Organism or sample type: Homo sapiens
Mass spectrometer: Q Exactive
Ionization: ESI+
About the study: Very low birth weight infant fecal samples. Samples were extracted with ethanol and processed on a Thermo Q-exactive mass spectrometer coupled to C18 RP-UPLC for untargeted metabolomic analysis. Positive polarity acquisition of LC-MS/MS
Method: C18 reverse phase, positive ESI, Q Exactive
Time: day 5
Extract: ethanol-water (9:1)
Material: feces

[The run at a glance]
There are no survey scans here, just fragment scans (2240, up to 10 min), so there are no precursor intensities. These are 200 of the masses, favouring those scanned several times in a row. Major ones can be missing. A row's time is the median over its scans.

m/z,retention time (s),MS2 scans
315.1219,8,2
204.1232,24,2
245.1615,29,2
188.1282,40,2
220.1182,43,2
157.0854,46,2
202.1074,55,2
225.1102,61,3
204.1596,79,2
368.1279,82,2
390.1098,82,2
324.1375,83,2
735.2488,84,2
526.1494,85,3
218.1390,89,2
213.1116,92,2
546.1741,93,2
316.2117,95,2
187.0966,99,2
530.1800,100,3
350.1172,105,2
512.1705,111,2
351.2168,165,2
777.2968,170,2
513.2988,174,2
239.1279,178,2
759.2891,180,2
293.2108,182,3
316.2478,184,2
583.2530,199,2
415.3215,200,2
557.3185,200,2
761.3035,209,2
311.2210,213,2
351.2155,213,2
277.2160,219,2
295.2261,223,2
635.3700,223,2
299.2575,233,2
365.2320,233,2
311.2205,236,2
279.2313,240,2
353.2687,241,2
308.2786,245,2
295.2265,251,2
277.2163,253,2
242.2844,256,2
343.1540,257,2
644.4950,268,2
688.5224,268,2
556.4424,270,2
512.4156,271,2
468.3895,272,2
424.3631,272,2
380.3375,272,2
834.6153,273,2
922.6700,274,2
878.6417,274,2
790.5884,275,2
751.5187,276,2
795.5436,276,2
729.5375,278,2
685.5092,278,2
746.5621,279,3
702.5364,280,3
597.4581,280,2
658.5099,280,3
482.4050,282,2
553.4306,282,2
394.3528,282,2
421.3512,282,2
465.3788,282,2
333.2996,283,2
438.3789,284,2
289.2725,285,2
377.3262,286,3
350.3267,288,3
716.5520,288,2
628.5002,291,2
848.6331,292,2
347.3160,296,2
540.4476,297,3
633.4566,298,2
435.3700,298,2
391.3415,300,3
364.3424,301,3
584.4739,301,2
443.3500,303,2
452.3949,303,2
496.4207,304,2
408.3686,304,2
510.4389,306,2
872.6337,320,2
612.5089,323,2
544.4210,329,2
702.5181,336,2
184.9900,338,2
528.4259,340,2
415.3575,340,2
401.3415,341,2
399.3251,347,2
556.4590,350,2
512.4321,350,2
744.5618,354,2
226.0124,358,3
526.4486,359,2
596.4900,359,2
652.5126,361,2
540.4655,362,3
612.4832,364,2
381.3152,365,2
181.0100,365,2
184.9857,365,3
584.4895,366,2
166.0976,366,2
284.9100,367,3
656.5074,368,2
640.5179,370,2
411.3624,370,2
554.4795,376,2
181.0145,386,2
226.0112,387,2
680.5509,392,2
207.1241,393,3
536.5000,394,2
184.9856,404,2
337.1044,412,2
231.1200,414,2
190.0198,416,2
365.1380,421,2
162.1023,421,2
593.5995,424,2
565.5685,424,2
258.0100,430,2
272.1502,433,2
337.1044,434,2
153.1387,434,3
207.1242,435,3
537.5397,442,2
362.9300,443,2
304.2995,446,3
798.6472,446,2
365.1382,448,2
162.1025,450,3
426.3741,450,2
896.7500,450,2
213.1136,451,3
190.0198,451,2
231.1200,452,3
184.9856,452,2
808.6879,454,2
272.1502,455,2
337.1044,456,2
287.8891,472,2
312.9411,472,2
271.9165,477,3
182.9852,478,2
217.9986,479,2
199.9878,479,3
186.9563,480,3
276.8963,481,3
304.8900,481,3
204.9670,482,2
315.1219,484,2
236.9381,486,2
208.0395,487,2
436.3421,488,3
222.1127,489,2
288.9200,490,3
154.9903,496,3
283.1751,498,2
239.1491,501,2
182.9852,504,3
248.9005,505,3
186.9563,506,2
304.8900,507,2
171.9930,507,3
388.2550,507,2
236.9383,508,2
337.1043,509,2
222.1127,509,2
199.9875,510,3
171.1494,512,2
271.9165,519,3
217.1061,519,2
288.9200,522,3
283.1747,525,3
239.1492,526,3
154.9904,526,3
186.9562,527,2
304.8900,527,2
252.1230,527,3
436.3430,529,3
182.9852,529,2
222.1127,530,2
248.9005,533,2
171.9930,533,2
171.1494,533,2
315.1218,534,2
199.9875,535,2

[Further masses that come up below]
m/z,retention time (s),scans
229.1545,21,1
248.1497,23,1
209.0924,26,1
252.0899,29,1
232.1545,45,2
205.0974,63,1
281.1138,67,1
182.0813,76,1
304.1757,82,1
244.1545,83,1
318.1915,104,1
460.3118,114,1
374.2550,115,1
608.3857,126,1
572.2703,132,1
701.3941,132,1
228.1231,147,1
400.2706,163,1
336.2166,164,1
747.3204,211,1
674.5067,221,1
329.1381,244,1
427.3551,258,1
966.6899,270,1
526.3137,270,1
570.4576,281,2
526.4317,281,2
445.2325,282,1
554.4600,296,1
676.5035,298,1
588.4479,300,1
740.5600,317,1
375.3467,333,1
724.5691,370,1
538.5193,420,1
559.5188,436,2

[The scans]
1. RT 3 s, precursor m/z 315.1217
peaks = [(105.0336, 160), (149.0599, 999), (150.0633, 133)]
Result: [M+H]+ of C18H18O5, probably Diethylene glycol dibenzoate, O=C(OCCOCCOC(=O)c1ccccc1)c1ccccc1.
Ranked candidates for C18H18O5 [M+H]+: Diethylene glycol dibenzoate, O=C(OCCOCCOC(=O)c1ccccc1)c1ccccc1 (0.84); something else (0.16)
Peak formulas, by exact mass: 149.0599 C9H9O2+; 105.0336 C7H5O+ benzoyl

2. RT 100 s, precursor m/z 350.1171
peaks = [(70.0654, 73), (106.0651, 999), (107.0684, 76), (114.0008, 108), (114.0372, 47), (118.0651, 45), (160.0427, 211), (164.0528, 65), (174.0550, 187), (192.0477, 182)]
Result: [M+H]+ of Ampicillin (C16H19N3O4S); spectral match. CC1(C)SC2C(NC(=O)C(N)c3ccccc3)C(=O)N2C1C(=O)O. Class: Organoheterocyclic compounds > Lactams.
Peak formulas, by exact mass: 192.0477 C10H10NOS+; 174.0550 C10H8NO2+; 164.0528 C9H10NS+; 160.0427 C6H10NO2S+; 118.0651 C8H8N+; 114.0372 C5H8NS+; 114.0008 C4H4NOS+; 106.0651 C7H8N+; 70.0654 C4H8N+

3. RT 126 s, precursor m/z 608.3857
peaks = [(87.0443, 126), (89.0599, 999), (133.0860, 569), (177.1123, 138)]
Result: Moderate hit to HO-PEG13-OH, OCCOCCOCCOCCOCCOCCOCCOCCOCCOCCOCCOCCOCCO; C26H54O14 as [M+NH4]+. The formula is firmer than the structure.
Peak formulas, by exact mass: 177.1123 C8H17O4+; 133.0860 C6H13O3+; 89.0599 C4H9O2+; 87.0443 C4H7O2+

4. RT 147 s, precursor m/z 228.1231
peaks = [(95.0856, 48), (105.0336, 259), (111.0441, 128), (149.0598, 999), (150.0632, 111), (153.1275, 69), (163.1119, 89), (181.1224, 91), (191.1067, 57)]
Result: [M+NH4]+ of C11H14O4, probably 2-(2-Hydroxyethoxy)ethyl benzoate, O=C(OCCOCCO)c1ccccc1. Likely class: Benzene and substituted derivatives.
Ranked candidates for C11H14O4 [M+NH4]+: 2-(2-Hydroxyethoxy)ethyl benzoate, O=C(OCCOCCO)c1ccccc1 (0.78); something else (0.22)
Peak formulas, by exact mass: 153.1275 C10H17O+ (loss of CHNO3); 149.0598 C9H9O2+; 111.0441 C6H7O2+; 105.0336 C7H5O+ benzoyl; 95.0856 C7H11+

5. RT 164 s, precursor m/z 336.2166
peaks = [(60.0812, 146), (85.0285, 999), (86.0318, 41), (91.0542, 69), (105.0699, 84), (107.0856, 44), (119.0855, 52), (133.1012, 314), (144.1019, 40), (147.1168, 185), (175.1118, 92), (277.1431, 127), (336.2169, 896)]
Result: A weak lead: CAR 12:4, C19H29NO4, [M+H]+.
Peak formulas, by exact mass: 336.2169 C19H30NO4+ precursor; 277.1431 C16H21O4+ (loss of C3H9N); 175.1118 C12H15O+; 147.1168 C11H15+; 144.1019 C7H14NO2+; 133.1012 C10H13+; 119.0855 C9H11+; 107.0856 C8H11+; 105.0699 C8H9+; 91.0542 C7H7+; 85.0285 C4H5O2+; 60.0812 C3H10N+

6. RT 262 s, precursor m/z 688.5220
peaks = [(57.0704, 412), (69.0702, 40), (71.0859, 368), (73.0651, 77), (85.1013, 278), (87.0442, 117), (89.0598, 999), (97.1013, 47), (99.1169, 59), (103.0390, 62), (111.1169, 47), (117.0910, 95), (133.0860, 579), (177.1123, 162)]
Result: [M+NH4]+ of C34H70O12; a weak lead is CCCCCCCCCCCCOCCOCCOCCOCCOCCOCCOCCOCCOCCOCCOCCO or something close to it. Likely class: Organooxygen compounds.
Peak formulas, by exact mass: 177.1123 C8H17O4+; 133.0860 C6H13O3+; 117.0910 C6H13O2+; 111.1169 C8H15+; 103.0390 C4H7O3+; 99.1169 C7H15+; 97.1013 C7H13+; 89.0598 C4H9O2+; 87.0442 C4H7O2+; 85.1013 C6H13+; 73.0651 C4H9O+; 71.0859 C5H11+; 69.0702 C5H9+; 57.0704 C4H9+

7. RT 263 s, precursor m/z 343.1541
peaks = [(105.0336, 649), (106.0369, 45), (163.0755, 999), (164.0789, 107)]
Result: [M+H]+ of C20H22O5; best candidate, uncertain: Di(propylene glycol) dibenzoate, CC(COCC(C)OC(=O)c1ccccc1)OC(=O)c1ccccc1. Likely class: Benzene and substituted derivatives.
Ranked candidates for C20H22O5 [M+H]+: Di(propylene glycol) dibenzoate, CC(COCC(C)OC(=O)c1ccccc1)OC(=O)c1ccccc1 (0.61); 2-(2-benzoyloxypropoxy)propyl benzoate, CC(COC(=O)c1ccccc1)OCC(C)OC(=O)c1ccccc1 (0.11); 3-(3-benzoyloxypropoxy)propyl benzoate, O=C(OCCCOCCCOC(=O)c1ccccc1)c1ccccc1 (0.10); 2-(1-benzoyloxypropan-2-yloxy)propyl benzoate, CC(COC(=O)c1ccccc1)OC(C)COC(=O)c1ccccc1 (0.09); something else (0.09)
Peak formulas, by exact mass: 163.0755 C10H11O2+; 105.0336 C7H5O+

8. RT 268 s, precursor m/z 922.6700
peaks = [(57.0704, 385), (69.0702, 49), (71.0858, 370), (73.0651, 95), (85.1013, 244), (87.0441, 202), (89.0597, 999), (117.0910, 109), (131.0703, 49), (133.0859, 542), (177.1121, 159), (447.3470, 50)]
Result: [M+NH4]+ of C45H92O17; a weak lead is CCCCCCCCCCCCCOCCOCCOCCOCCOCCOCCOCCOCCOCCOCCOCCOCCOCCOCCOCCOCCO or something close to it.
Ranked candidates for C45H92O17 [M+NH4]+: CCCCCCCCCCCCCOCCOCCOCCOCCOCCOCCOCCOCCOCCOCCOCCOCCOCCOCCOCCOCCO (0.33); CC(C)CCCCCCCCCCOCCOCCOCCOCCOCCOCCOCCOCCOCCOCCOCCOCCOCCOCCOCCOCCO (0.09); something else (0.58)
Peak formulas, by exact mass: 447.3470 C28H47O4+; 177.1121 C8H17O4+; 133.0859 C6H13O3+; 131.0703 C6H11O3+; 117.0910 C6H13O2+; 89.0597 C4H9O2+; 87.0441 C4H7O2+; 85.1013 C6H13+; 73.0651 C4H9O+; 71.0858 C5H11+; 69.0702 C5H9+; 57.0704 C4H9+

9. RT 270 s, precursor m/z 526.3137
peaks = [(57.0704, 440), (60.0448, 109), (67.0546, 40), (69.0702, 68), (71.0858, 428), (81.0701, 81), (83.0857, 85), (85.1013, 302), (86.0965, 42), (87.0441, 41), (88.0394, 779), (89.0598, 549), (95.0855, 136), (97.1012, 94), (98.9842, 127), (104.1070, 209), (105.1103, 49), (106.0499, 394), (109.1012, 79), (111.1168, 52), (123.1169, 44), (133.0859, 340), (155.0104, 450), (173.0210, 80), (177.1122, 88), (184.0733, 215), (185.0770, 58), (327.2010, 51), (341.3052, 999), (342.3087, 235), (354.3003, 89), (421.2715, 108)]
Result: A weak lead: LPS 18:0, C24H48NO9P, [M+H]+.
Peak formulas, by exact mass: 421.2715 C21H42O6P+; 354.3003 C21H40NO3+; 341.3052 C21H41O3+; 184.0733 C5H15NO4P+; 177.1122 C8H17O4+; 173.0210 C3H10O6P+; 155.0104 C3H8O5P+; 133.0859 C6H13O3+; 123.1169 C9H15+; 111.1168 C8H15+; 109.1012 C8H13+; 106.0499 C3H8NO3+; 104.1070 C5H14NO+; 98.9842 H4O4P+; 97.1012 C7H13+; 95.0855 C7H11+; 89.0598 C4H9O2+; 88.0394 C3H6NO2+; 87.0441 C4H7O2+; 86.0965 C5H12N+; 85.1013 C6H13+; 83.0857 C6H11+; 81.0701 C6H9+; 71.0858 C5H11+; 69.0702 C5H9+; 67.0546 C5H7+; 60.0448 C2H6NO+; 57.0704 C4H9+

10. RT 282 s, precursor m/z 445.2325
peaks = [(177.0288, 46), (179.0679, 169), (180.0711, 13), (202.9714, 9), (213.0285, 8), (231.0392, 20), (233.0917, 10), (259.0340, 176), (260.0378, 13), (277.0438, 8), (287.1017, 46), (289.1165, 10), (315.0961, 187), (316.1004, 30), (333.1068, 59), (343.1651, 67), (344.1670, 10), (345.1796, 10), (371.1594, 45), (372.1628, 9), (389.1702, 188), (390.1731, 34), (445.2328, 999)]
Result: [M+Na]+ of C20H39O7P; best candidate, uncertain: dibutyl 2-dibutoxyphosphorylbutanedioate, CCCCOC(=O)CC(C(=O)OCCCC)P(=O)(OCCCC)OCCCC. Likely class: Organic phosphonic acids and derivatives.
Ranked candidates for C20H39O7P [M+Na]+: dibutyl 2-dibutoxyphosphorylbutanedioate, CCCCOC(=O)CC(C(=O)OCCCC)P(=O)(OCCCC)OCCCC (0.54); CC(C)COC(=O)CC(C(=O)OCC(C)C)P(=O)(OCC(C)C)OCC(C)C (in silico) (0.06); something else (0.40)
Peak formulas, by exact mass: 445.2328 C20H39NaO7P+ precursor; 389.1702 C16H31NaO7P+ (loss of C4H8); 371.1594 C16H29NaO6P+ (loss of C4H10O); 345.1796 C15H31NaO5P+; 343.1651 C15H29NaO5P+; 333.1068 C12H23NaO7P+; 315.0961 C12H21NaO6P+; 289.1165 C11H23NaO5P+; 287.1017 C11H21NaO5P+; 277.0438 C8H15NaO7P+; 259.0340 C8H13NaO6P+; 233.0917 C8H19NaO4P+; 231.0392 C7H13NaO5P+; 213.0285 C7H11NaO4P+; 202.9714 C4H5NaO6P+; 179.0679 C8H12NaO3+; 177.0288 C4H11NaO4P+

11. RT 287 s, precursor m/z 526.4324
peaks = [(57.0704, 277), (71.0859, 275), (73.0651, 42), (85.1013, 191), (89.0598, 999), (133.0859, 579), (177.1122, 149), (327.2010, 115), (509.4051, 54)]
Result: [M+NH4]+ of C27H56O8; a weak lead is CCCCCCCCCCCCCOCCOCCOCCOCCOCCOCCOCCO or something close to it. Likely class: Organooxygen compounds.
Peak formulas, by exact mass: 509.4051 C27H57O8+ (loss of NH3); 327.2010 C14H31O8+; 85.1013 C6H13+; 73.0651 C4H9O+; 71.0859 C5H11+; 57.0704 C4H9+

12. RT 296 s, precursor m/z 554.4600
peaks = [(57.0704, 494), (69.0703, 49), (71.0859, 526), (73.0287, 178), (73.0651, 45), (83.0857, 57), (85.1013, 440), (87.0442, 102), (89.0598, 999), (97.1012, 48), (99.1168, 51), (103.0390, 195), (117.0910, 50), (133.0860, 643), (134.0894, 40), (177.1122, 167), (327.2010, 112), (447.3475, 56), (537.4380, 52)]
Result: [M+NH4]+ of C29H60O8; a weak lead is CCCCCCCCCCCCCCCOCCOCCOCCOCCOCCOCCOCCO or something close to it. Likely class: Organooxygen compounds.
Peak formulas, by exact mass: 537.4380 C29H61O8+ (loss of NH3); 327.2010 C14H31O8+; 117.0910 C6H13O2+; 103.0390 C4H7O3+; 99.1168 C7H15+; 97.1012 C7H13+; 87.0442 C4H7O2+; 85.1013 C6H13+; 83.0857 C6H11+; 73.0651 C4H9O+; 73.0287 C3H5O2+; 71.0859 C5H11+; 69.0703 C5H9+; 57.0704 C4H9+

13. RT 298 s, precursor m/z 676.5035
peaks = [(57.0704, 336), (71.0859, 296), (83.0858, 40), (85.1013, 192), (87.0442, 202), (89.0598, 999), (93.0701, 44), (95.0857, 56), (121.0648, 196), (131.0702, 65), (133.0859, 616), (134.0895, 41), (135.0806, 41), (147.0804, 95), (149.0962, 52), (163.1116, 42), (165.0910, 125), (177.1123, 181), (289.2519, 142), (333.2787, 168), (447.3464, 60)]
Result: [M+NH4]+ of C36H66O10; a weak lead is CCCCCCCCCCCCc1ccc(OCCOCCOCCOCCOCCOCCOCCOCCOCCO)cc1 or something close to it. Likely class: Phenol ethers.
Ranked candidates for C36H66O10 [M+NH4]+: CCCCCCCCCCCCc1ccc(OCCOCCOCCOCCOCCOCCOCCOCCOCCO)cc1 (0.31); something else (0.69)
Peak formulas, by exact mass: 333.2787 C22H37O2+; 289.2519 C20H33O+; 165.0910 C10H13O2+; 163.1116 C11H15O+; 149.0962 C10H13O+; 147.0804 C10H11O+; 135.0806 C9H11O+; 131.0702 C6H11O3+; 121.0648 C8H9O+; 95.0857 C7H11+; 93.0701 C7H9+; 87.0442 C4H7O2+; 85.1013 C6H13+; 83.0858 C6H11+; 71.0859 C5H11+; 57.0704 C4H9+

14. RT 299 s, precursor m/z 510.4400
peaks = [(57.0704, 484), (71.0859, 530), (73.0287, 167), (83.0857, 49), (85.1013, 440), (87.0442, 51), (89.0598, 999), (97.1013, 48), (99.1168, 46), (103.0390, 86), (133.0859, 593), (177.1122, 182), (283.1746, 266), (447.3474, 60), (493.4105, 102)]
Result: [M+NH4]+ of C27H56O7; a weak lead is CCCCCCCCCCCCCCCOCCOCCOCCOCCOCCOCCO or something close to it. Likely class: Organooxygen compounds.
Peak formulas, by exact mass: 493.4105 C27H57O7+ (loss of NH3); 283.1746 C12H27O7+; 103.0390 C4H7O3+; 99.1168 C7H15+; 97.1013 C7H13+; 87.0442 C4H7O2+; 85.1013 C6H13+; 83.0857 C6H11+; 73.0287 C3H5O2+; 71.0859 C5H11+; 57.0704 C4H9+

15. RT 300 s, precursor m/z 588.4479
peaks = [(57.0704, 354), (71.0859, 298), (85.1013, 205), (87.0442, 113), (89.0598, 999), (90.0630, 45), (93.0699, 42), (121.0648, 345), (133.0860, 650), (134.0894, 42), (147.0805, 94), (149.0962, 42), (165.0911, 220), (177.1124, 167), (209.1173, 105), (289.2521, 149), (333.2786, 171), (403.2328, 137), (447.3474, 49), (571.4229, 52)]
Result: [M+NH4]+ of C32H58O8; a weak lead is CCCCCCCCCCCCc1ccc(OCCOCCOCCOCCOCCOCCOCCO)cc1 or something close to it.
Ranked candidates for C32H58O8 [M+NH4]+: CCCCCCCCCCCCc1ccc(OCCOCCOCCOCCOCCOCCOCCO)cc1 (0.09); CCCCCCCCCCC(C)c1ccc(OCCOCCOCCOCCOCCOCCOCCO)cc1 (in silico) (0.03); something else (0.88)
Peak formulas, by exact mass: 571.4229 C32H59O8+ (loss of NH3); 403.2328 C20H35O8+; 289.2521 C20H33O+; 209.1173 C12H17O3+; 165.0911 C10H13O2+; 149.0962 C10H13O+; 147.0805 C10H11O+; 121.0648 C8H9O+; 93.0699 C7H9+; 87.0442 C4H7O2+; 85.1013 C6H13+; 71.0859 C5H11+; 57.0704 C4H9+

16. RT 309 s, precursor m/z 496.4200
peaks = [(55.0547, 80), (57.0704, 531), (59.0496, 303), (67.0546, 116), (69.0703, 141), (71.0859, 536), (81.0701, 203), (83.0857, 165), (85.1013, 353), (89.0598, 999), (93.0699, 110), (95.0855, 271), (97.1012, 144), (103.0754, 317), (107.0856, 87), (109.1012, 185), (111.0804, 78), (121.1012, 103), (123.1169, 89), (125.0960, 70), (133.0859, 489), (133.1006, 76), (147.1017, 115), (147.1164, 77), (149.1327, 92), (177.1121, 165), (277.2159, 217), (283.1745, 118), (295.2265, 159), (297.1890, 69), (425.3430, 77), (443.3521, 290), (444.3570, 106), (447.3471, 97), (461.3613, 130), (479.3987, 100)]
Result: [M+NH4]+ of C26H54O7; a weak lead is 3,6,9,12,15,18-Hexaoxadotriacontan-1-ol, CCCCCCCCCCCCCCOCCOCCOCCOCCOCCOCCO or something close to it. Likely class: Organooxygen compounds.
Peak formulas, by exact mass: 283.1745 C12H27O7+; 149.1327 C11H17+; 147.1164 C11H15+; 147.1017 C7H15O3+; 133.1006 C10H13+; 125.0960 C8H13O+; 123.1169 C9H15+; 121.1012 C9H13+; 111.0804 C7H11O+; 109.1012 C8H13+; 107.0856 C8H11+; 103.0754 C5H11O2+; 97.1012 C7H13+; 95.0855 C7H11+; 93.0699 C7H9+; 85.1013 C6H13+; 83.0857 C6H11+; 81.0701 C6H9+; 71.0859 C5H11+; 69.0703 C5H9+; 67.0546 C5H7+; 59.0496 C3H7O+; 57.0704 C4H9+; 55.0547 C4H7+

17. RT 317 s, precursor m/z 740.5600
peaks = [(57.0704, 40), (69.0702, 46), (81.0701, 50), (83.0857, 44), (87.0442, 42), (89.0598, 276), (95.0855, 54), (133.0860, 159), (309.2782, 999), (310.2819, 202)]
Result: Probably PC O-32:1, C40H80NO7P, as [M+Na]+. A better scan would help confirm this.
Peak formulas, by exact mass: 309.2782 C20H37O2+; 95.0855 C7H11+; 87.0442 C4H7O2+; 83.0857 C6H11+; 81.0701 C6H9+; 69.0702 C5H9+; 57.0704 C4H9+

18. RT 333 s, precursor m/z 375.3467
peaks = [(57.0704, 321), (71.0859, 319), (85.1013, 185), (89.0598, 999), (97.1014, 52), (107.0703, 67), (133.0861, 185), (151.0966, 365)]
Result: [M+H]+ of C22H46O4; a weak lead is 2-[2-(2-hexadecoxyethoxy)ethoxy]ethanol, CCCCCCCCCCCCCCCCOCCOCCOCCO or something close to it.
Peak formulas, by exact mass: 151.0966 C6H15O4+; 107.0703 C4H11O3+; 97.1014 C7H13+; 85.1013 C6H13+; 71.0859 C5H11+; 57.0704 C4H9+

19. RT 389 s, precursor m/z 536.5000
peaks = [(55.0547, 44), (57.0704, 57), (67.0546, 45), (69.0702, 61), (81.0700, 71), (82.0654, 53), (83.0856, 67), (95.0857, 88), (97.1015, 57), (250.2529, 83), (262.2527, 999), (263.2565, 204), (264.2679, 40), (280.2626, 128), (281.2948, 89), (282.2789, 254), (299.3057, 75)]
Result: A weak lead: Cer 34:2;O2, C34H65NO3, [M+H]+.
Peak formulas, by exact mass: 282.2789 C18H36NO+; 280.2626 C18H34NO+; 264.2679 C18H34N+; 262.2527 C18H32N+; 250.2529 C17H32N+; 97.1015 C7H13+; 95.0857 C7H11+; 83.0856 C6H11+; 82.0654 C5H8N+; 81.0700 C6H9+; 69.0702 C5H9+; 67.0546 C5H7+; 57.0704 C4H9+; 55.0547 C4H7+

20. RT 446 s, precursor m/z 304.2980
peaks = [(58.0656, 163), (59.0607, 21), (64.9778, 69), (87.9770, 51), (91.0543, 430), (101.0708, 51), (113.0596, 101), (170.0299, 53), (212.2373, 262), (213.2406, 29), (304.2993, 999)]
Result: Benzododecinium, CCCCCCCCCCCC[N+](C)(C)Cc1ccccc1 or a close isomer (C21H38N, [M]+). Likely class: Benzene and substituted derivatives.
Peak formulas, by exact mass: 304.2993 C21H38N+ precursor; 212.2373 C14H30N+ (loss of C7H8); 91.0543 C7H7+; 58.0656 C3H8N+

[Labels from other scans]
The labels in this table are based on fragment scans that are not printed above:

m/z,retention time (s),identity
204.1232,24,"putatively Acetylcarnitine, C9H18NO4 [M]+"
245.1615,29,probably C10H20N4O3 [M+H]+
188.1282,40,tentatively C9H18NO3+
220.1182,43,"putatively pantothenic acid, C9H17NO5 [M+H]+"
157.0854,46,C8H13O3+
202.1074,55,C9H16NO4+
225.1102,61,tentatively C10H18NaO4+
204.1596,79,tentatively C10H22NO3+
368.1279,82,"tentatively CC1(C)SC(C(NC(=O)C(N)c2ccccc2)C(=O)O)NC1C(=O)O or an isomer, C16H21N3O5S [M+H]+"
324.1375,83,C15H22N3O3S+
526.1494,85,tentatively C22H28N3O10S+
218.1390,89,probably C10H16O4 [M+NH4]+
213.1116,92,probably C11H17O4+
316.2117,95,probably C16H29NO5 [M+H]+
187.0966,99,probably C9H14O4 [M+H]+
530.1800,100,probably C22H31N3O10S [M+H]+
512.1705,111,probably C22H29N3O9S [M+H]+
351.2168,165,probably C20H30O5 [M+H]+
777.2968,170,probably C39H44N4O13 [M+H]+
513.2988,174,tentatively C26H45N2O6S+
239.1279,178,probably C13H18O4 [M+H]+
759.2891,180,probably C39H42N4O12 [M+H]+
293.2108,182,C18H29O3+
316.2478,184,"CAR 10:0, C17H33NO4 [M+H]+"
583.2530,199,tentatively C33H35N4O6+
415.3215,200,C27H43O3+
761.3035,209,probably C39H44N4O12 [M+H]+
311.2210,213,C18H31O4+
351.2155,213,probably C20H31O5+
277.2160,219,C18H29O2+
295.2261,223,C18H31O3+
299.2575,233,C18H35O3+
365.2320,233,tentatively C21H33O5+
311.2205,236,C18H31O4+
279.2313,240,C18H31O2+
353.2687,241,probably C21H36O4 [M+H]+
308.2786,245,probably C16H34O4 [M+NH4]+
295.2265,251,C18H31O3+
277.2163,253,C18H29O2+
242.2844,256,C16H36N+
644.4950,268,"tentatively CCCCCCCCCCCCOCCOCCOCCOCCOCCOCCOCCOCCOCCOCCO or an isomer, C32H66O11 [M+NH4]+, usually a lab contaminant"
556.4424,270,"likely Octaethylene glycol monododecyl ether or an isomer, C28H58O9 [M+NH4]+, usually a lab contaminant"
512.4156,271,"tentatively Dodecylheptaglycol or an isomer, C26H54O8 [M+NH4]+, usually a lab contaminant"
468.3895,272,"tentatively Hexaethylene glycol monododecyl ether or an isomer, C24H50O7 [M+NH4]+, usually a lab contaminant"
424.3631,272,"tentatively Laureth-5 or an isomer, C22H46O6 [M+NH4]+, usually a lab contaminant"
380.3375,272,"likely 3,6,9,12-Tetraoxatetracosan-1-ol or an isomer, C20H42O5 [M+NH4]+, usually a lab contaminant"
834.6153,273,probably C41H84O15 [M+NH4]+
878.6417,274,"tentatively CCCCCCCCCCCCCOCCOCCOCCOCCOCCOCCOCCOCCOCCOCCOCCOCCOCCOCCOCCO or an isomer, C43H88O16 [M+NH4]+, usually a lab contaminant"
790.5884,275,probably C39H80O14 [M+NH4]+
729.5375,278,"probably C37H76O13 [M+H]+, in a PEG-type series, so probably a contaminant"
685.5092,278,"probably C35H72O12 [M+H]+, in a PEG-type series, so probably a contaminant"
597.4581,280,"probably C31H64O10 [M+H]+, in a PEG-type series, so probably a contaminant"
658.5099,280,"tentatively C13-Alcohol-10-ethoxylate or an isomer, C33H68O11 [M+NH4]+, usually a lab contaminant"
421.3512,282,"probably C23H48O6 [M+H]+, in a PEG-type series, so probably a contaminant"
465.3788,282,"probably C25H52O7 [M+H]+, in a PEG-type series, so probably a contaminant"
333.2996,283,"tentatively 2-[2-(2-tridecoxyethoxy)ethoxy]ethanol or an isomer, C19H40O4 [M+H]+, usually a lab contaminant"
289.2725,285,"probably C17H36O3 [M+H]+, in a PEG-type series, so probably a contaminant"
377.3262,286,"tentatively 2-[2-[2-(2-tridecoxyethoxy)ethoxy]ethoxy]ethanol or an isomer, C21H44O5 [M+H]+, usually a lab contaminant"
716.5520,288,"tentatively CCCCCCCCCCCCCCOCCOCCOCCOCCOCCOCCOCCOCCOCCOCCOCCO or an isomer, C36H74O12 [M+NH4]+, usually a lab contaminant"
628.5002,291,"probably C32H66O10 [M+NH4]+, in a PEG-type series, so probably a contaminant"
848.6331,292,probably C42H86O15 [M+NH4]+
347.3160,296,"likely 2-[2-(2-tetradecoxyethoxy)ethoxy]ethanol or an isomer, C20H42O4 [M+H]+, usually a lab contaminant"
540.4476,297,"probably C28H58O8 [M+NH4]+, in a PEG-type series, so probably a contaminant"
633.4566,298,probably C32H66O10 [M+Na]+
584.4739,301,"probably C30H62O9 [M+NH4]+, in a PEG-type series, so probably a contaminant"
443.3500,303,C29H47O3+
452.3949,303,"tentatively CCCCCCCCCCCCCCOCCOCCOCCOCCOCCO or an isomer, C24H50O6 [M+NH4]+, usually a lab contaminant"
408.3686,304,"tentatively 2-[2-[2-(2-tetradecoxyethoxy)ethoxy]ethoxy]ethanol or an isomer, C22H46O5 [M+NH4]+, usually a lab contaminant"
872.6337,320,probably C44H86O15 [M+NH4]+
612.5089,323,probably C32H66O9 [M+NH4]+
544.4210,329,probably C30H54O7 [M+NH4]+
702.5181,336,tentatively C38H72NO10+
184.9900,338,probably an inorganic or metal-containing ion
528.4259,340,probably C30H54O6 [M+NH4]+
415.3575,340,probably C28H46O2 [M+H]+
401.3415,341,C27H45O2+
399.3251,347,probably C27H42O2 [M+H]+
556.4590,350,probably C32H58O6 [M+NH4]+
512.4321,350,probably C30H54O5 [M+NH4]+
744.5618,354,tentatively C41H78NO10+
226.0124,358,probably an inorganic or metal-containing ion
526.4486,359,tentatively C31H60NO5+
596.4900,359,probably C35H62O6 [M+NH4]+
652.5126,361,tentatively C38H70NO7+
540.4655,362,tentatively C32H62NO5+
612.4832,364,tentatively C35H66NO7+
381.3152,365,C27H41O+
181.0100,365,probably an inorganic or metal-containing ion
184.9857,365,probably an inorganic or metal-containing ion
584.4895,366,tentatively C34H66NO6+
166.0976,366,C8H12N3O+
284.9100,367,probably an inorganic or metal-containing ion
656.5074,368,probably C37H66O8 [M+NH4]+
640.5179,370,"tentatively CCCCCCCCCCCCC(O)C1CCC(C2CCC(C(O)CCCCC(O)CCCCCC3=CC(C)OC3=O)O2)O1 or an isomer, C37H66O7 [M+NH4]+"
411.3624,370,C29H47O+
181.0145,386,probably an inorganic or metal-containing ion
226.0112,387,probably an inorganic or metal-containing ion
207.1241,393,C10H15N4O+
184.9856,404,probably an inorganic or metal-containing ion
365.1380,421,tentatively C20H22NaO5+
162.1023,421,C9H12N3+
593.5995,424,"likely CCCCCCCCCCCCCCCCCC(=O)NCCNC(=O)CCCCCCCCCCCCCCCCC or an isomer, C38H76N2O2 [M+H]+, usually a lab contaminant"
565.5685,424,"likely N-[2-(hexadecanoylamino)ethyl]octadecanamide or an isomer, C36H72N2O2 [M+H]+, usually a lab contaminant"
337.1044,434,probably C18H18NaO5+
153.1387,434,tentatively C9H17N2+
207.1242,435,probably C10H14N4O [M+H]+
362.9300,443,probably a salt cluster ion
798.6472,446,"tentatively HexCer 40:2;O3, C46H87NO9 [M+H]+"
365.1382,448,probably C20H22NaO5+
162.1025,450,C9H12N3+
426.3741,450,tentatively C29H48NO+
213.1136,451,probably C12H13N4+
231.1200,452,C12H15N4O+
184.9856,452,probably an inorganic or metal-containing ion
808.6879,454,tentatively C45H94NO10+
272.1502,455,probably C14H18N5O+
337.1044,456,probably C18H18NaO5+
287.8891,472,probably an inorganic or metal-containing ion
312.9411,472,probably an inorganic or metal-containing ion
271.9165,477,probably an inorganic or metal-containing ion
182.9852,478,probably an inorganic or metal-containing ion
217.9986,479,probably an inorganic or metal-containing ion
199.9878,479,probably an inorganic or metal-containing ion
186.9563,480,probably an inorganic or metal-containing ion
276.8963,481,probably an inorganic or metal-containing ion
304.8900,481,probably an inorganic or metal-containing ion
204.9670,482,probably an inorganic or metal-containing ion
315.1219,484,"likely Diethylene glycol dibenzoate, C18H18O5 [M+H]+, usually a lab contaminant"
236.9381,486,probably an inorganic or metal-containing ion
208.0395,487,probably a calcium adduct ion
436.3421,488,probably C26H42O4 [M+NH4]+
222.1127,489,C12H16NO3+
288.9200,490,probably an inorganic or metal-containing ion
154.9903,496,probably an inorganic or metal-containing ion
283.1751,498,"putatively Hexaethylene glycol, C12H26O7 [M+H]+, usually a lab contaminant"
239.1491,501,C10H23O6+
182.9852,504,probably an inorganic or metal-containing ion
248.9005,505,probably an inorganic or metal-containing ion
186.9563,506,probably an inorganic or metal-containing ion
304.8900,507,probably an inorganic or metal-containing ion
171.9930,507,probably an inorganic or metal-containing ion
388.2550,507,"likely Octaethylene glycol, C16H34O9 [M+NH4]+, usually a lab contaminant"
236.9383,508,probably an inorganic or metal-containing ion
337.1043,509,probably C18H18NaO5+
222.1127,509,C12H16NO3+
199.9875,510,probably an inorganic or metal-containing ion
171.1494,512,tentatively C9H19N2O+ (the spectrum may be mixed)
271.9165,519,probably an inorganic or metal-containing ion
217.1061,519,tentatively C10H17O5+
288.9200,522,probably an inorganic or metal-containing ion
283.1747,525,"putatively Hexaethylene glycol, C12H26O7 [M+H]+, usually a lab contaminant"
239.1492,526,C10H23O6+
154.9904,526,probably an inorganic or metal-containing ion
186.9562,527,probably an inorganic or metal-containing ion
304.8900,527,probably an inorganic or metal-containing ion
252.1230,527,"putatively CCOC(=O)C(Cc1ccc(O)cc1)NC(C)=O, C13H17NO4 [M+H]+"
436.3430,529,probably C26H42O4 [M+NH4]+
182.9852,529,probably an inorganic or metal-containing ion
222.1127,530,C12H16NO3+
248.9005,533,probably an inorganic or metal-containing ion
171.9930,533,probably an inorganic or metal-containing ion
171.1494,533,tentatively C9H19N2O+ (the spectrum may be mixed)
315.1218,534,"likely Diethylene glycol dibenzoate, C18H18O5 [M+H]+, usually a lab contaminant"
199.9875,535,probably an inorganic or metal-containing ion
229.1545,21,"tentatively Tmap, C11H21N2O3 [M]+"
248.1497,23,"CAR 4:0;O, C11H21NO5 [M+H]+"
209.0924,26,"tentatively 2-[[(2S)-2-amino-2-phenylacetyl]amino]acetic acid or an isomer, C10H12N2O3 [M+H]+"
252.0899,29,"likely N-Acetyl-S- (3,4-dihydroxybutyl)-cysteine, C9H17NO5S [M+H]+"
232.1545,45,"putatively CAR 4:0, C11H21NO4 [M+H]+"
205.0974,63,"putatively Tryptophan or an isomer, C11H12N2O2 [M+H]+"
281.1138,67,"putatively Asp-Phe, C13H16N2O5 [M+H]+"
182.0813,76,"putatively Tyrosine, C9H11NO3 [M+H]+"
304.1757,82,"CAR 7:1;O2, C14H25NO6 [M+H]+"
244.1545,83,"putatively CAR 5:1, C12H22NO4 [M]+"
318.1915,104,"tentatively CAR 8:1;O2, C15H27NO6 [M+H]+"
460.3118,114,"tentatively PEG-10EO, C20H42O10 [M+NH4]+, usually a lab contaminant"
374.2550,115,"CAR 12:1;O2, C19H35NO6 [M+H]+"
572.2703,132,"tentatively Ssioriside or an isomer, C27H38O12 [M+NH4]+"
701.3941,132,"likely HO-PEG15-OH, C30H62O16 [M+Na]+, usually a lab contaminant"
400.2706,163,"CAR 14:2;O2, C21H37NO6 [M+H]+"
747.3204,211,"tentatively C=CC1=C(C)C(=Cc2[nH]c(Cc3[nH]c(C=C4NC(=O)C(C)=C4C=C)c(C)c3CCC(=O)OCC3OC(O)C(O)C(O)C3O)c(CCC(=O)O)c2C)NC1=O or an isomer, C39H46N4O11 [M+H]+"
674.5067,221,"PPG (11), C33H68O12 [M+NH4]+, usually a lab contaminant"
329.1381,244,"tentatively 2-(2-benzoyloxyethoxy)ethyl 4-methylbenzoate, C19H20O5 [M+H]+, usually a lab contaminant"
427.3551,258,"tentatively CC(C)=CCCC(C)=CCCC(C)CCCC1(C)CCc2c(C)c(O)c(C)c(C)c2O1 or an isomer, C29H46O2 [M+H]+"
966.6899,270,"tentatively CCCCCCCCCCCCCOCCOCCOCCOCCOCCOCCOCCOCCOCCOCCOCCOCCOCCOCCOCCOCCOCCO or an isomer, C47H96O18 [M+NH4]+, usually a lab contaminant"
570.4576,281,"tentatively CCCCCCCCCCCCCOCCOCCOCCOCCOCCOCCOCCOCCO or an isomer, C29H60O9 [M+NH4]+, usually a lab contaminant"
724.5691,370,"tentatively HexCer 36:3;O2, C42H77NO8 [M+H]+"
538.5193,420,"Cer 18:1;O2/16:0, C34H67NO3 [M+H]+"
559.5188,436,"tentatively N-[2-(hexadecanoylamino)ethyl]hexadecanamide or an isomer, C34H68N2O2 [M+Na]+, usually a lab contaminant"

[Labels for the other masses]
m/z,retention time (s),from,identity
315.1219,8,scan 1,"likely Diethylene glycol dibenzoate, C18H18O5 [M+H]+, usually a lab contaminant"
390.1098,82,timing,probably [M+Na]+ of the molecule that gives 368.1279 (C16H21N3O5S)
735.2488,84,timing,probably [2M+H]+ of the molecule that gives 368.1279 (C16H21N3O5S)
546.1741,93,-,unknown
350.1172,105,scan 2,"putatively Ampicillin, C16H19N3O4S [M+H]+"
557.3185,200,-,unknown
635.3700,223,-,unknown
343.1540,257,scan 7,"tentatively Di(propylene glycol) dibenzoate, C20H22O5 [M+H]+, usually a lab contaminant"
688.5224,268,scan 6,"tentatively CCCCCCCCCCCCOCCOCCOCCOCCOCCOCCOCCOCCOCCOCCOCCO or an isomer, C34H70O12 [M+NH4]+, usually a lab contaminant"
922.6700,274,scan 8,"tentatively CCCCCCCCCCCCCOCCOCCOCCOCCOCCOCCOCCOCCOCCOCCOCCOCCOCCOCCOCCOCCO or an isomer, C45H92O17 [M+NH4]+, usually a lab contaminant"
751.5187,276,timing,"probably [M+Na]+ of the molecule that gives 729.5375 (C37H76O13), in a PEG-type series, so probably a contaminant"
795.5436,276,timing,probably [M+Na]+ of the molecule that gives 790.5884 (C39H80O14)
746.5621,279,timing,"probably [M+NH4]+ of the molecule that gives 729.5375 (C37H76O13), in a PEG-type series, so probably a contaminant"
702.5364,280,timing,"probably [M+NH4]+ of the molecule that gives 685.5092 (C35H72O12), in a PEG-type series, so probably a contaminant"
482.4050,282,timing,"probably [M+NH4]+ of the molecule that gives 465.3788 (C25H52O7), in a PEG-type series, so probably a contaminant"
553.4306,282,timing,"probably [M+H]+ of the molecule that gives 570.4576 (tentatively CCCCCCCCCCCCCOCCOCCOCCOCCOCCOCCOCCOCCO or an isomer), usually a lab contaminant"
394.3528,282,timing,"probably [M+NH4]+ of the molecule that gives 377.3262 (C21H44O5), usually a lab contaminant"
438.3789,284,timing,"probably [M+NH4]+ of the molecule that gives 421.3512 (C23H48O6), in a PEG-type series, so probably a contaminant"
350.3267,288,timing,"probably [M+NH4]+ of the molecule that gives 333.2996 (tentatively 2-[2-(2-tridecoxyethoxy)ethoxy]ethanol or an isomer), usually a lab contaminant"
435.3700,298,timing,"probably [M+H]+ of the molecule that gives 452.3949 (tentatively CCCCCCCCCCCCCCOCCOCCOCCOCCOCCO or an isomer), usually a lab contaminant"
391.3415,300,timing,"probably [M+H]+ of the molecule that gives 408.3686 (C22H46O5), usually a lab contaminant"
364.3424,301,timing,"probably [M+NH4]+ of the molecule that gives 347.3160 (likely 2-[2-(2-tetradecoxyethoxy)ethoxy]ethanol or an isomer), usually a lab contaminant"
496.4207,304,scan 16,"tentatively 3,6,9,12,15,18-Hexaoxadotriacontan-1-ol or an isomer, C26H54O7 [M+NH4]+, usually a lab contaminant"
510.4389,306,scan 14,"tentatively CCCCCCCCCCCCCCCOCCOCCOCCOCCOCCOCCO or an isomer, C27H56O7 [M+NH4]+, usually a lab contaminant"
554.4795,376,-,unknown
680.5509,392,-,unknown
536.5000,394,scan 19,"tentatively Cer 34:2;O2, C34H65NO3 [M+H]+"
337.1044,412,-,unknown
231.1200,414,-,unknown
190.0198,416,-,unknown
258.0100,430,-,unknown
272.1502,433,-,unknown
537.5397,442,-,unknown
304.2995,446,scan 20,"Benzododecinium or an isomer, C21H38N [M]+, usually a lab contaminant"
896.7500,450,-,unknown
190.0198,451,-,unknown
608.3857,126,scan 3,"tentatively HO-PEG13-OH or an isomer, C26H54O14 [M+NH4]+, usually a lab contaminant"
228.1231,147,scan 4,"likely 2-(2-Hydroxyethoxy)ethyl benzoate, C11H14O4 [M+NH4]+, usually a lab contaminant"
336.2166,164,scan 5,"tentatively CAR 12:4, C19H29NO4 [M+H]+"
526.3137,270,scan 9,"tentatively LPS 18:0, C24H48NO9P [M+H]+"
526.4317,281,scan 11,"tentatively CCCCCCCCCCCCCOCCOCCOCCOCCOCCOCCOCCO or an isomer, C27H56O8 [M+NH4]+, usually a lab contaminant"
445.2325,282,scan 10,"tentatively dibutyl 2-dibutoxyphosphorylbutanedioate, C20H39O7P [M+Na]+, usually a lab contaminant"
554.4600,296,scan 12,"tentatively CCCCCCCCCCCCCCCOCCOCCOCCOCCOCCOCCOCCO or an isomer, C29H60O8 [M+NH4]+, usually a lab contaminant"
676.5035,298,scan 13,"tentatively CCCCCCCCCCCCc1ccc(OCCOCCOCCOCCOCCOCCOCCOCCOCCO)cc1 or an isomer, C36H66O10 [M+NH4]+, usually a lab contaminant"
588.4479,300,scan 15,"tentatively CCCCCCCCCCCCc1ccc(OCCOCCOCCOCCOCCOCCOCCO)cc1 or an isomer, C32H58O8 [M+NH4]+, usually a lab contaminant"
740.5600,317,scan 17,"likely PC O-32:1, C40H80NO7P [M+Na]+"
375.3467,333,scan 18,"tentatively 2-[2-(2-hexadecoxyethoxy)ethoxy]ethanol or an isomer, C22H46O4 [M+H]+, usually a lab contaminant"

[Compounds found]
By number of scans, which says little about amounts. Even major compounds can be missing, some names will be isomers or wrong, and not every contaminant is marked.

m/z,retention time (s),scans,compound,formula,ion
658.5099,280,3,"tentatively C13-Alcohol-10-ethoxylate or an isomer, usually a lab contaminant",C33H68O11,[M+NH4]+
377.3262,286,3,"tentatively 2-[2-[2-(2-tridecoxyethoxy)ethoxy]ethoxy]ethanol or an isomer, usually a lab contaminant",C21H44O5,[M+H]+
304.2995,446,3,"Benzododecinium or an isomer, usually a lab contaminant",C21H38N,[M]+
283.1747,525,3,"putatively Hexaethylene glycol, usually a lab contaminant",C12H26O7,[M+H]+
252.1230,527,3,putatively CCOC(=O)C(Cc1ccc(O)cc1)NC(C)=O,C13H17NO4,[M+H]+
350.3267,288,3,"tentatively 2-[2-(2-tridecoxyethoxy)ethoxy]ethanol or an isomer, usually a lab contaminant",C19H40O4,probably [M+NH4]+
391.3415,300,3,"tentatively 2-[2-[2-(2-tetradecoxyethoxy)ethoxy]ethoxy]ethanol or an isomer, usually a lab contaminant",C22H46O5,probably [M+H]+
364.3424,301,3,"likely 2-[2-(2-tetradecoxyethoxy)ethoxy]ethanol or an isomer, usually a lab contaminant",C20H42O4,probably [M+NH4]+
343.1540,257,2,"tentatively Di(propylene glycol) dibenzoate, usually a lab contaminant",C20H22O5,[M+H]+
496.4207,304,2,"tentatively 3,6,9,12,15,18-Hexaoxadotriacontan-1-ol or an isomer, usually a lab contaminant",C26H54O7,[M+NH4]+
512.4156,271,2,"tentatively Dodecylheptaglycol or an isomer, usually a lab contaminant",C26H54O8,[M+NH4]+
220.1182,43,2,putatively pantothenic acid,C9H17NO5,[M+H]+
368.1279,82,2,tentatively CC1(C)SC(C(NC(=O)C(N)c2ccccc2)C(=O)O)NC1C(=O)O or an isomer,C16H21N3O5S,[M+H]+
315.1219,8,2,"likely Diethylene glycol dibenzoate, usually a lab contaminant",C18H18O5,[M+H]+
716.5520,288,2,"tentatively CCCCCCCCCCCCCCOCCOCCOCCOCCOCCOCCOCCOCCOCCOCCOCCO or an isomer, usually a lab contaminant",C36H74O12,[M+NH4]+
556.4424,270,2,"likely Octaethylene glycol monododecyl ether or an isomer, usually a lab contaminant",C28H58O9,[M+NH4]+
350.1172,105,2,putatively Ampicillin,C16H19N3O4S,[M+H]+
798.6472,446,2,tentatively HexCer 40:2;O3,C46H87NO9,[M+H]+
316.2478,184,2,CAR 10:0,C17H33NO4,[M+H]+
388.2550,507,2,"likely Octaethylene glycol, usually a lab contaminant",C16H34O9,[M+NH4]+
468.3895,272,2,"tentatively Hexaethylene glycol monododecyl ether or an isomer, usually a lab contaminant",C24H50O7,[M+NH4]+
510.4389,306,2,"tentatively CCCCCCCCCCCCCCCOCCOCCOCCOCCOCCOCCO or an isomer, usually a lab contaminant",C27H56O7,[M+NH4]+
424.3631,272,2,"tentatively Laureth-5 or an isomer, usually a lab contaminant",C22H46O6,[M+NH4]+
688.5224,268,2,"tentatively CCCCCCCCCCCCOCCOCCOCCOCCOCCOCCOCCOCCOCCOCCOCCO or an isomer, usually a lab contaminant",C34H70O12,[M+NH4]+
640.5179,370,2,tentatively CCCCCCCCCCCCC(O)C1CCC(C2CCC(C(O)CCCCC(O)CCCCCC3=CC(C)OC3=O)O2)O1 or an isomer,C37H66O7,[M+NH4]+
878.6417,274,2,"tentatively CCCCCCCCCCCCCOCCOCCOCCOCCOCCOCCOCCOCCOCCOCCOCCOCCOCCOCCOCCO or an isomer, usually a lab contaminant",C43H88O16,[M+NH4]+
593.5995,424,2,"likely CCCCCCCCCCCCCCCCCC(=O)NCCNC(=O)CCCCCCCCCCCCCCCCC or an isomer, usually a lab contaminant",C38H76N2O2,[M+H]+
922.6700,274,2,"tentatively CCCCCCCCCCCCCOCCOCCOCCOCCOCCOCCOCCOCCOCCOCCOCCOCCOCCOCCOCCOCCO or an isomer, usually a lab contaminant",C45H92O17,[M+NH4]+
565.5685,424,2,"likely N-[2-(hexadecanoylamino)ethyl]octadecanamide or an isomer, usually a lab contaminant",C36H72N2O2,[M+H]+
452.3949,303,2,"tentatively CCCCCCCCCCCCCCOCCOCCOCCOCCOCCO or an isomer, usually a lab contaminant",C24H50O6,[M+NH4]+
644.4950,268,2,"tentatively CCCCCCCCCCCCOCCOCCOCCOCCOCCOCCOCCOCCOCCOCCO or an isomer, usually a lab contaminant",C32H66O11,[M+NH4]+
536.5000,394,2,tentatively Cer 34:2;O2,C34H65NO3,[M+H]+
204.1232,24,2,putatively Acetylcarnitine,C9H18NO4,[M]+
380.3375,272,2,"likely 3,6,9,12-Tetraoxatetracosan-1-ol or an isomer, usually a lab contaminant",C20H42O5,[M+NH4]+
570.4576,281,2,"tentatively CCCCCCCCCCCCCOCCOCCOCCOCCOCCOCCOCCOCCO or an isomer, usually a lab contaminant",C29H60O9,[M+NH4]+
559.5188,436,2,"tentatively N-[2-(hexadecanoylamino)ethyl]hexadecanamide or an isomer, usually a lab contaminant",C34H68N2O2,[M+Na]+
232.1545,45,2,putatively CAR 4:0,C11H21NO4,[M+H]+
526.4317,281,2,"tentatively CCCCCCCCCCCCCOCCOCCOCCOCCOCCOCCOCCO or an isomer, usually a lab contaminant",C27H56O8,[M+NH4]+
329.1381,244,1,"tentatively 2-(2-benzoyloxyethoxy)ethyl 4-methylbenzoate, usually a lab contaminant",C19H20O5,[M+H]+
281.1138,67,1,putatively Asp-Phe,C13H16N2O5,[M+H]+
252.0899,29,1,"likely N-Acetyl-S- (3,4-dihydroxybutyl)-cysteine",C9H17NO5S,[M+H]+
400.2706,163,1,CAR 14:2;O2,C21H37NO6,[M+H]+
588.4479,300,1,"tentatively CCCCCCCCCCCCc1ccc(OCCOCCOCCOCCOCCOCCOCCO)cc1 or an isomer, usually a lab contaminant",C32H58O8,[M+NH4]+
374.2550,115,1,CAR 12:1;O2,C19H35NO6,[M+H]+
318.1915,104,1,tentatively CAR 8:1;O2,C15H27NO6,[M+H]+
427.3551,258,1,tentatively CC(C)=CCCC(C)=CCCC(C)CCCC1(C)CCc2c(C)c(O)c(C)c(C)c2O1 or an isomer,C29H46O2,[M+H]+
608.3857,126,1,"tentatively HO-PEG13-OH or an isomer, usually a lab contaminant",C26H54O14,[M+NH4]+
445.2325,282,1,"tentatively dibutyl 2-dibutoxyphosphorylbutanedioate, usually a lab contaminant",C20H39O7P,[M+Na]+
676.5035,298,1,"tentatively CCCCCCCCCCCCc1ccc(OCCOCCOCCOCCOCCOCCOCCOCCOCCO)cc1 or an isomer, usually a lab contaminant",C36H66O10,[M+NH4]+
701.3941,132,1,"likely HO-PEG15-OH, usually a lab contaminant",C30H62O16,[M+Na]+
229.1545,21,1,tentatively Tmap,C11H21N2O3,[M]+
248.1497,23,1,CAR 4:0;O,C11H21NO5,[M+H]+
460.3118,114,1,"tentatively PEG-10EO, usually a lab contaminant",C20H42O10,[M+NH4]+
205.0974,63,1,putatively Tryptophan or an isomer,C11H12N2O2,[M+H]+
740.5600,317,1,likely PC O-32:1,C40H80NO7P,[M+Na]+
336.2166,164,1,tentatively CAR 12:4,C19H29NO4,[M+H]+
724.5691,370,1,tentatively HexCer 36:3;O2,C42H77NO8,[M+H]+
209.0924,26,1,tentatively 2-[[(2S)-2-amino-2-phenylacetyl]amino]acetic acid or an isomer,C10H12N2O3,[M+H]+
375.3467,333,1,"tentatively 2-[2-(2-hexadecoxyethoxy)ethoxy]ethanol or an isomer, usually a lab contaminant",C22H46O4,[M+H]+
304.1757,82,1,CAR 7:1;O2,C14H25NO6,[M+H]+
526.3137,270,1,tentatively LPS 18:0,C24H48NO9P,[M+H]+
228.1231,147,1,"likely 2-(2-Hydroxyethoxy)ethyl benzoate, usually a lab contaminant",C11H14O4,[M+NH4]+
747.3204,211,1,tentatively C=CC1=C(C)C(=Cc2[nH]c(Cc3[nH]c(C=C4NC(=O)C(C)=C4C=C)c(C)c3CCC(=O)OCC3OC(O)C(O)C(O)C3O)c(CCC(=O)O)c2C)NC1=O or an isomer,C39H46N4O11,[M+H]+
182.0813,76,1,putatively Tyrosine,C9H11NO3,[M+H]+
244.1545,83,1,putatively CAR 5:1,C12H22NO4,[M]+
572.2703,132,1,tentatively Ssioriside or an isomer,C27H38O12,[M+NH4]+
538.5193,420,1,Cer 18:1;O2/16:0,C34H67NO3,[M+H]+
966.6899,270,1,"tentatively CCCCCCCCCCCCCOCCOCCOCCOCCOCCOCCOCCOCCOCCOCCOCCOCCOCCOCCOCCOCCOCCO or an isomer, usually a lab contaminant",C47H96O18,[M+NH4]+
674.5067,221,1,"PPG (11), usually a lab contaminant",C33H68O12,[M+NH4]+
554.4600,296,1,"tentatively CCCCCCCCCCCCCCCOCCOCCOCCOCCOCCOCCOCCO or an isomer, usually a lab contaminant",C29H60O8,[M+NH4]+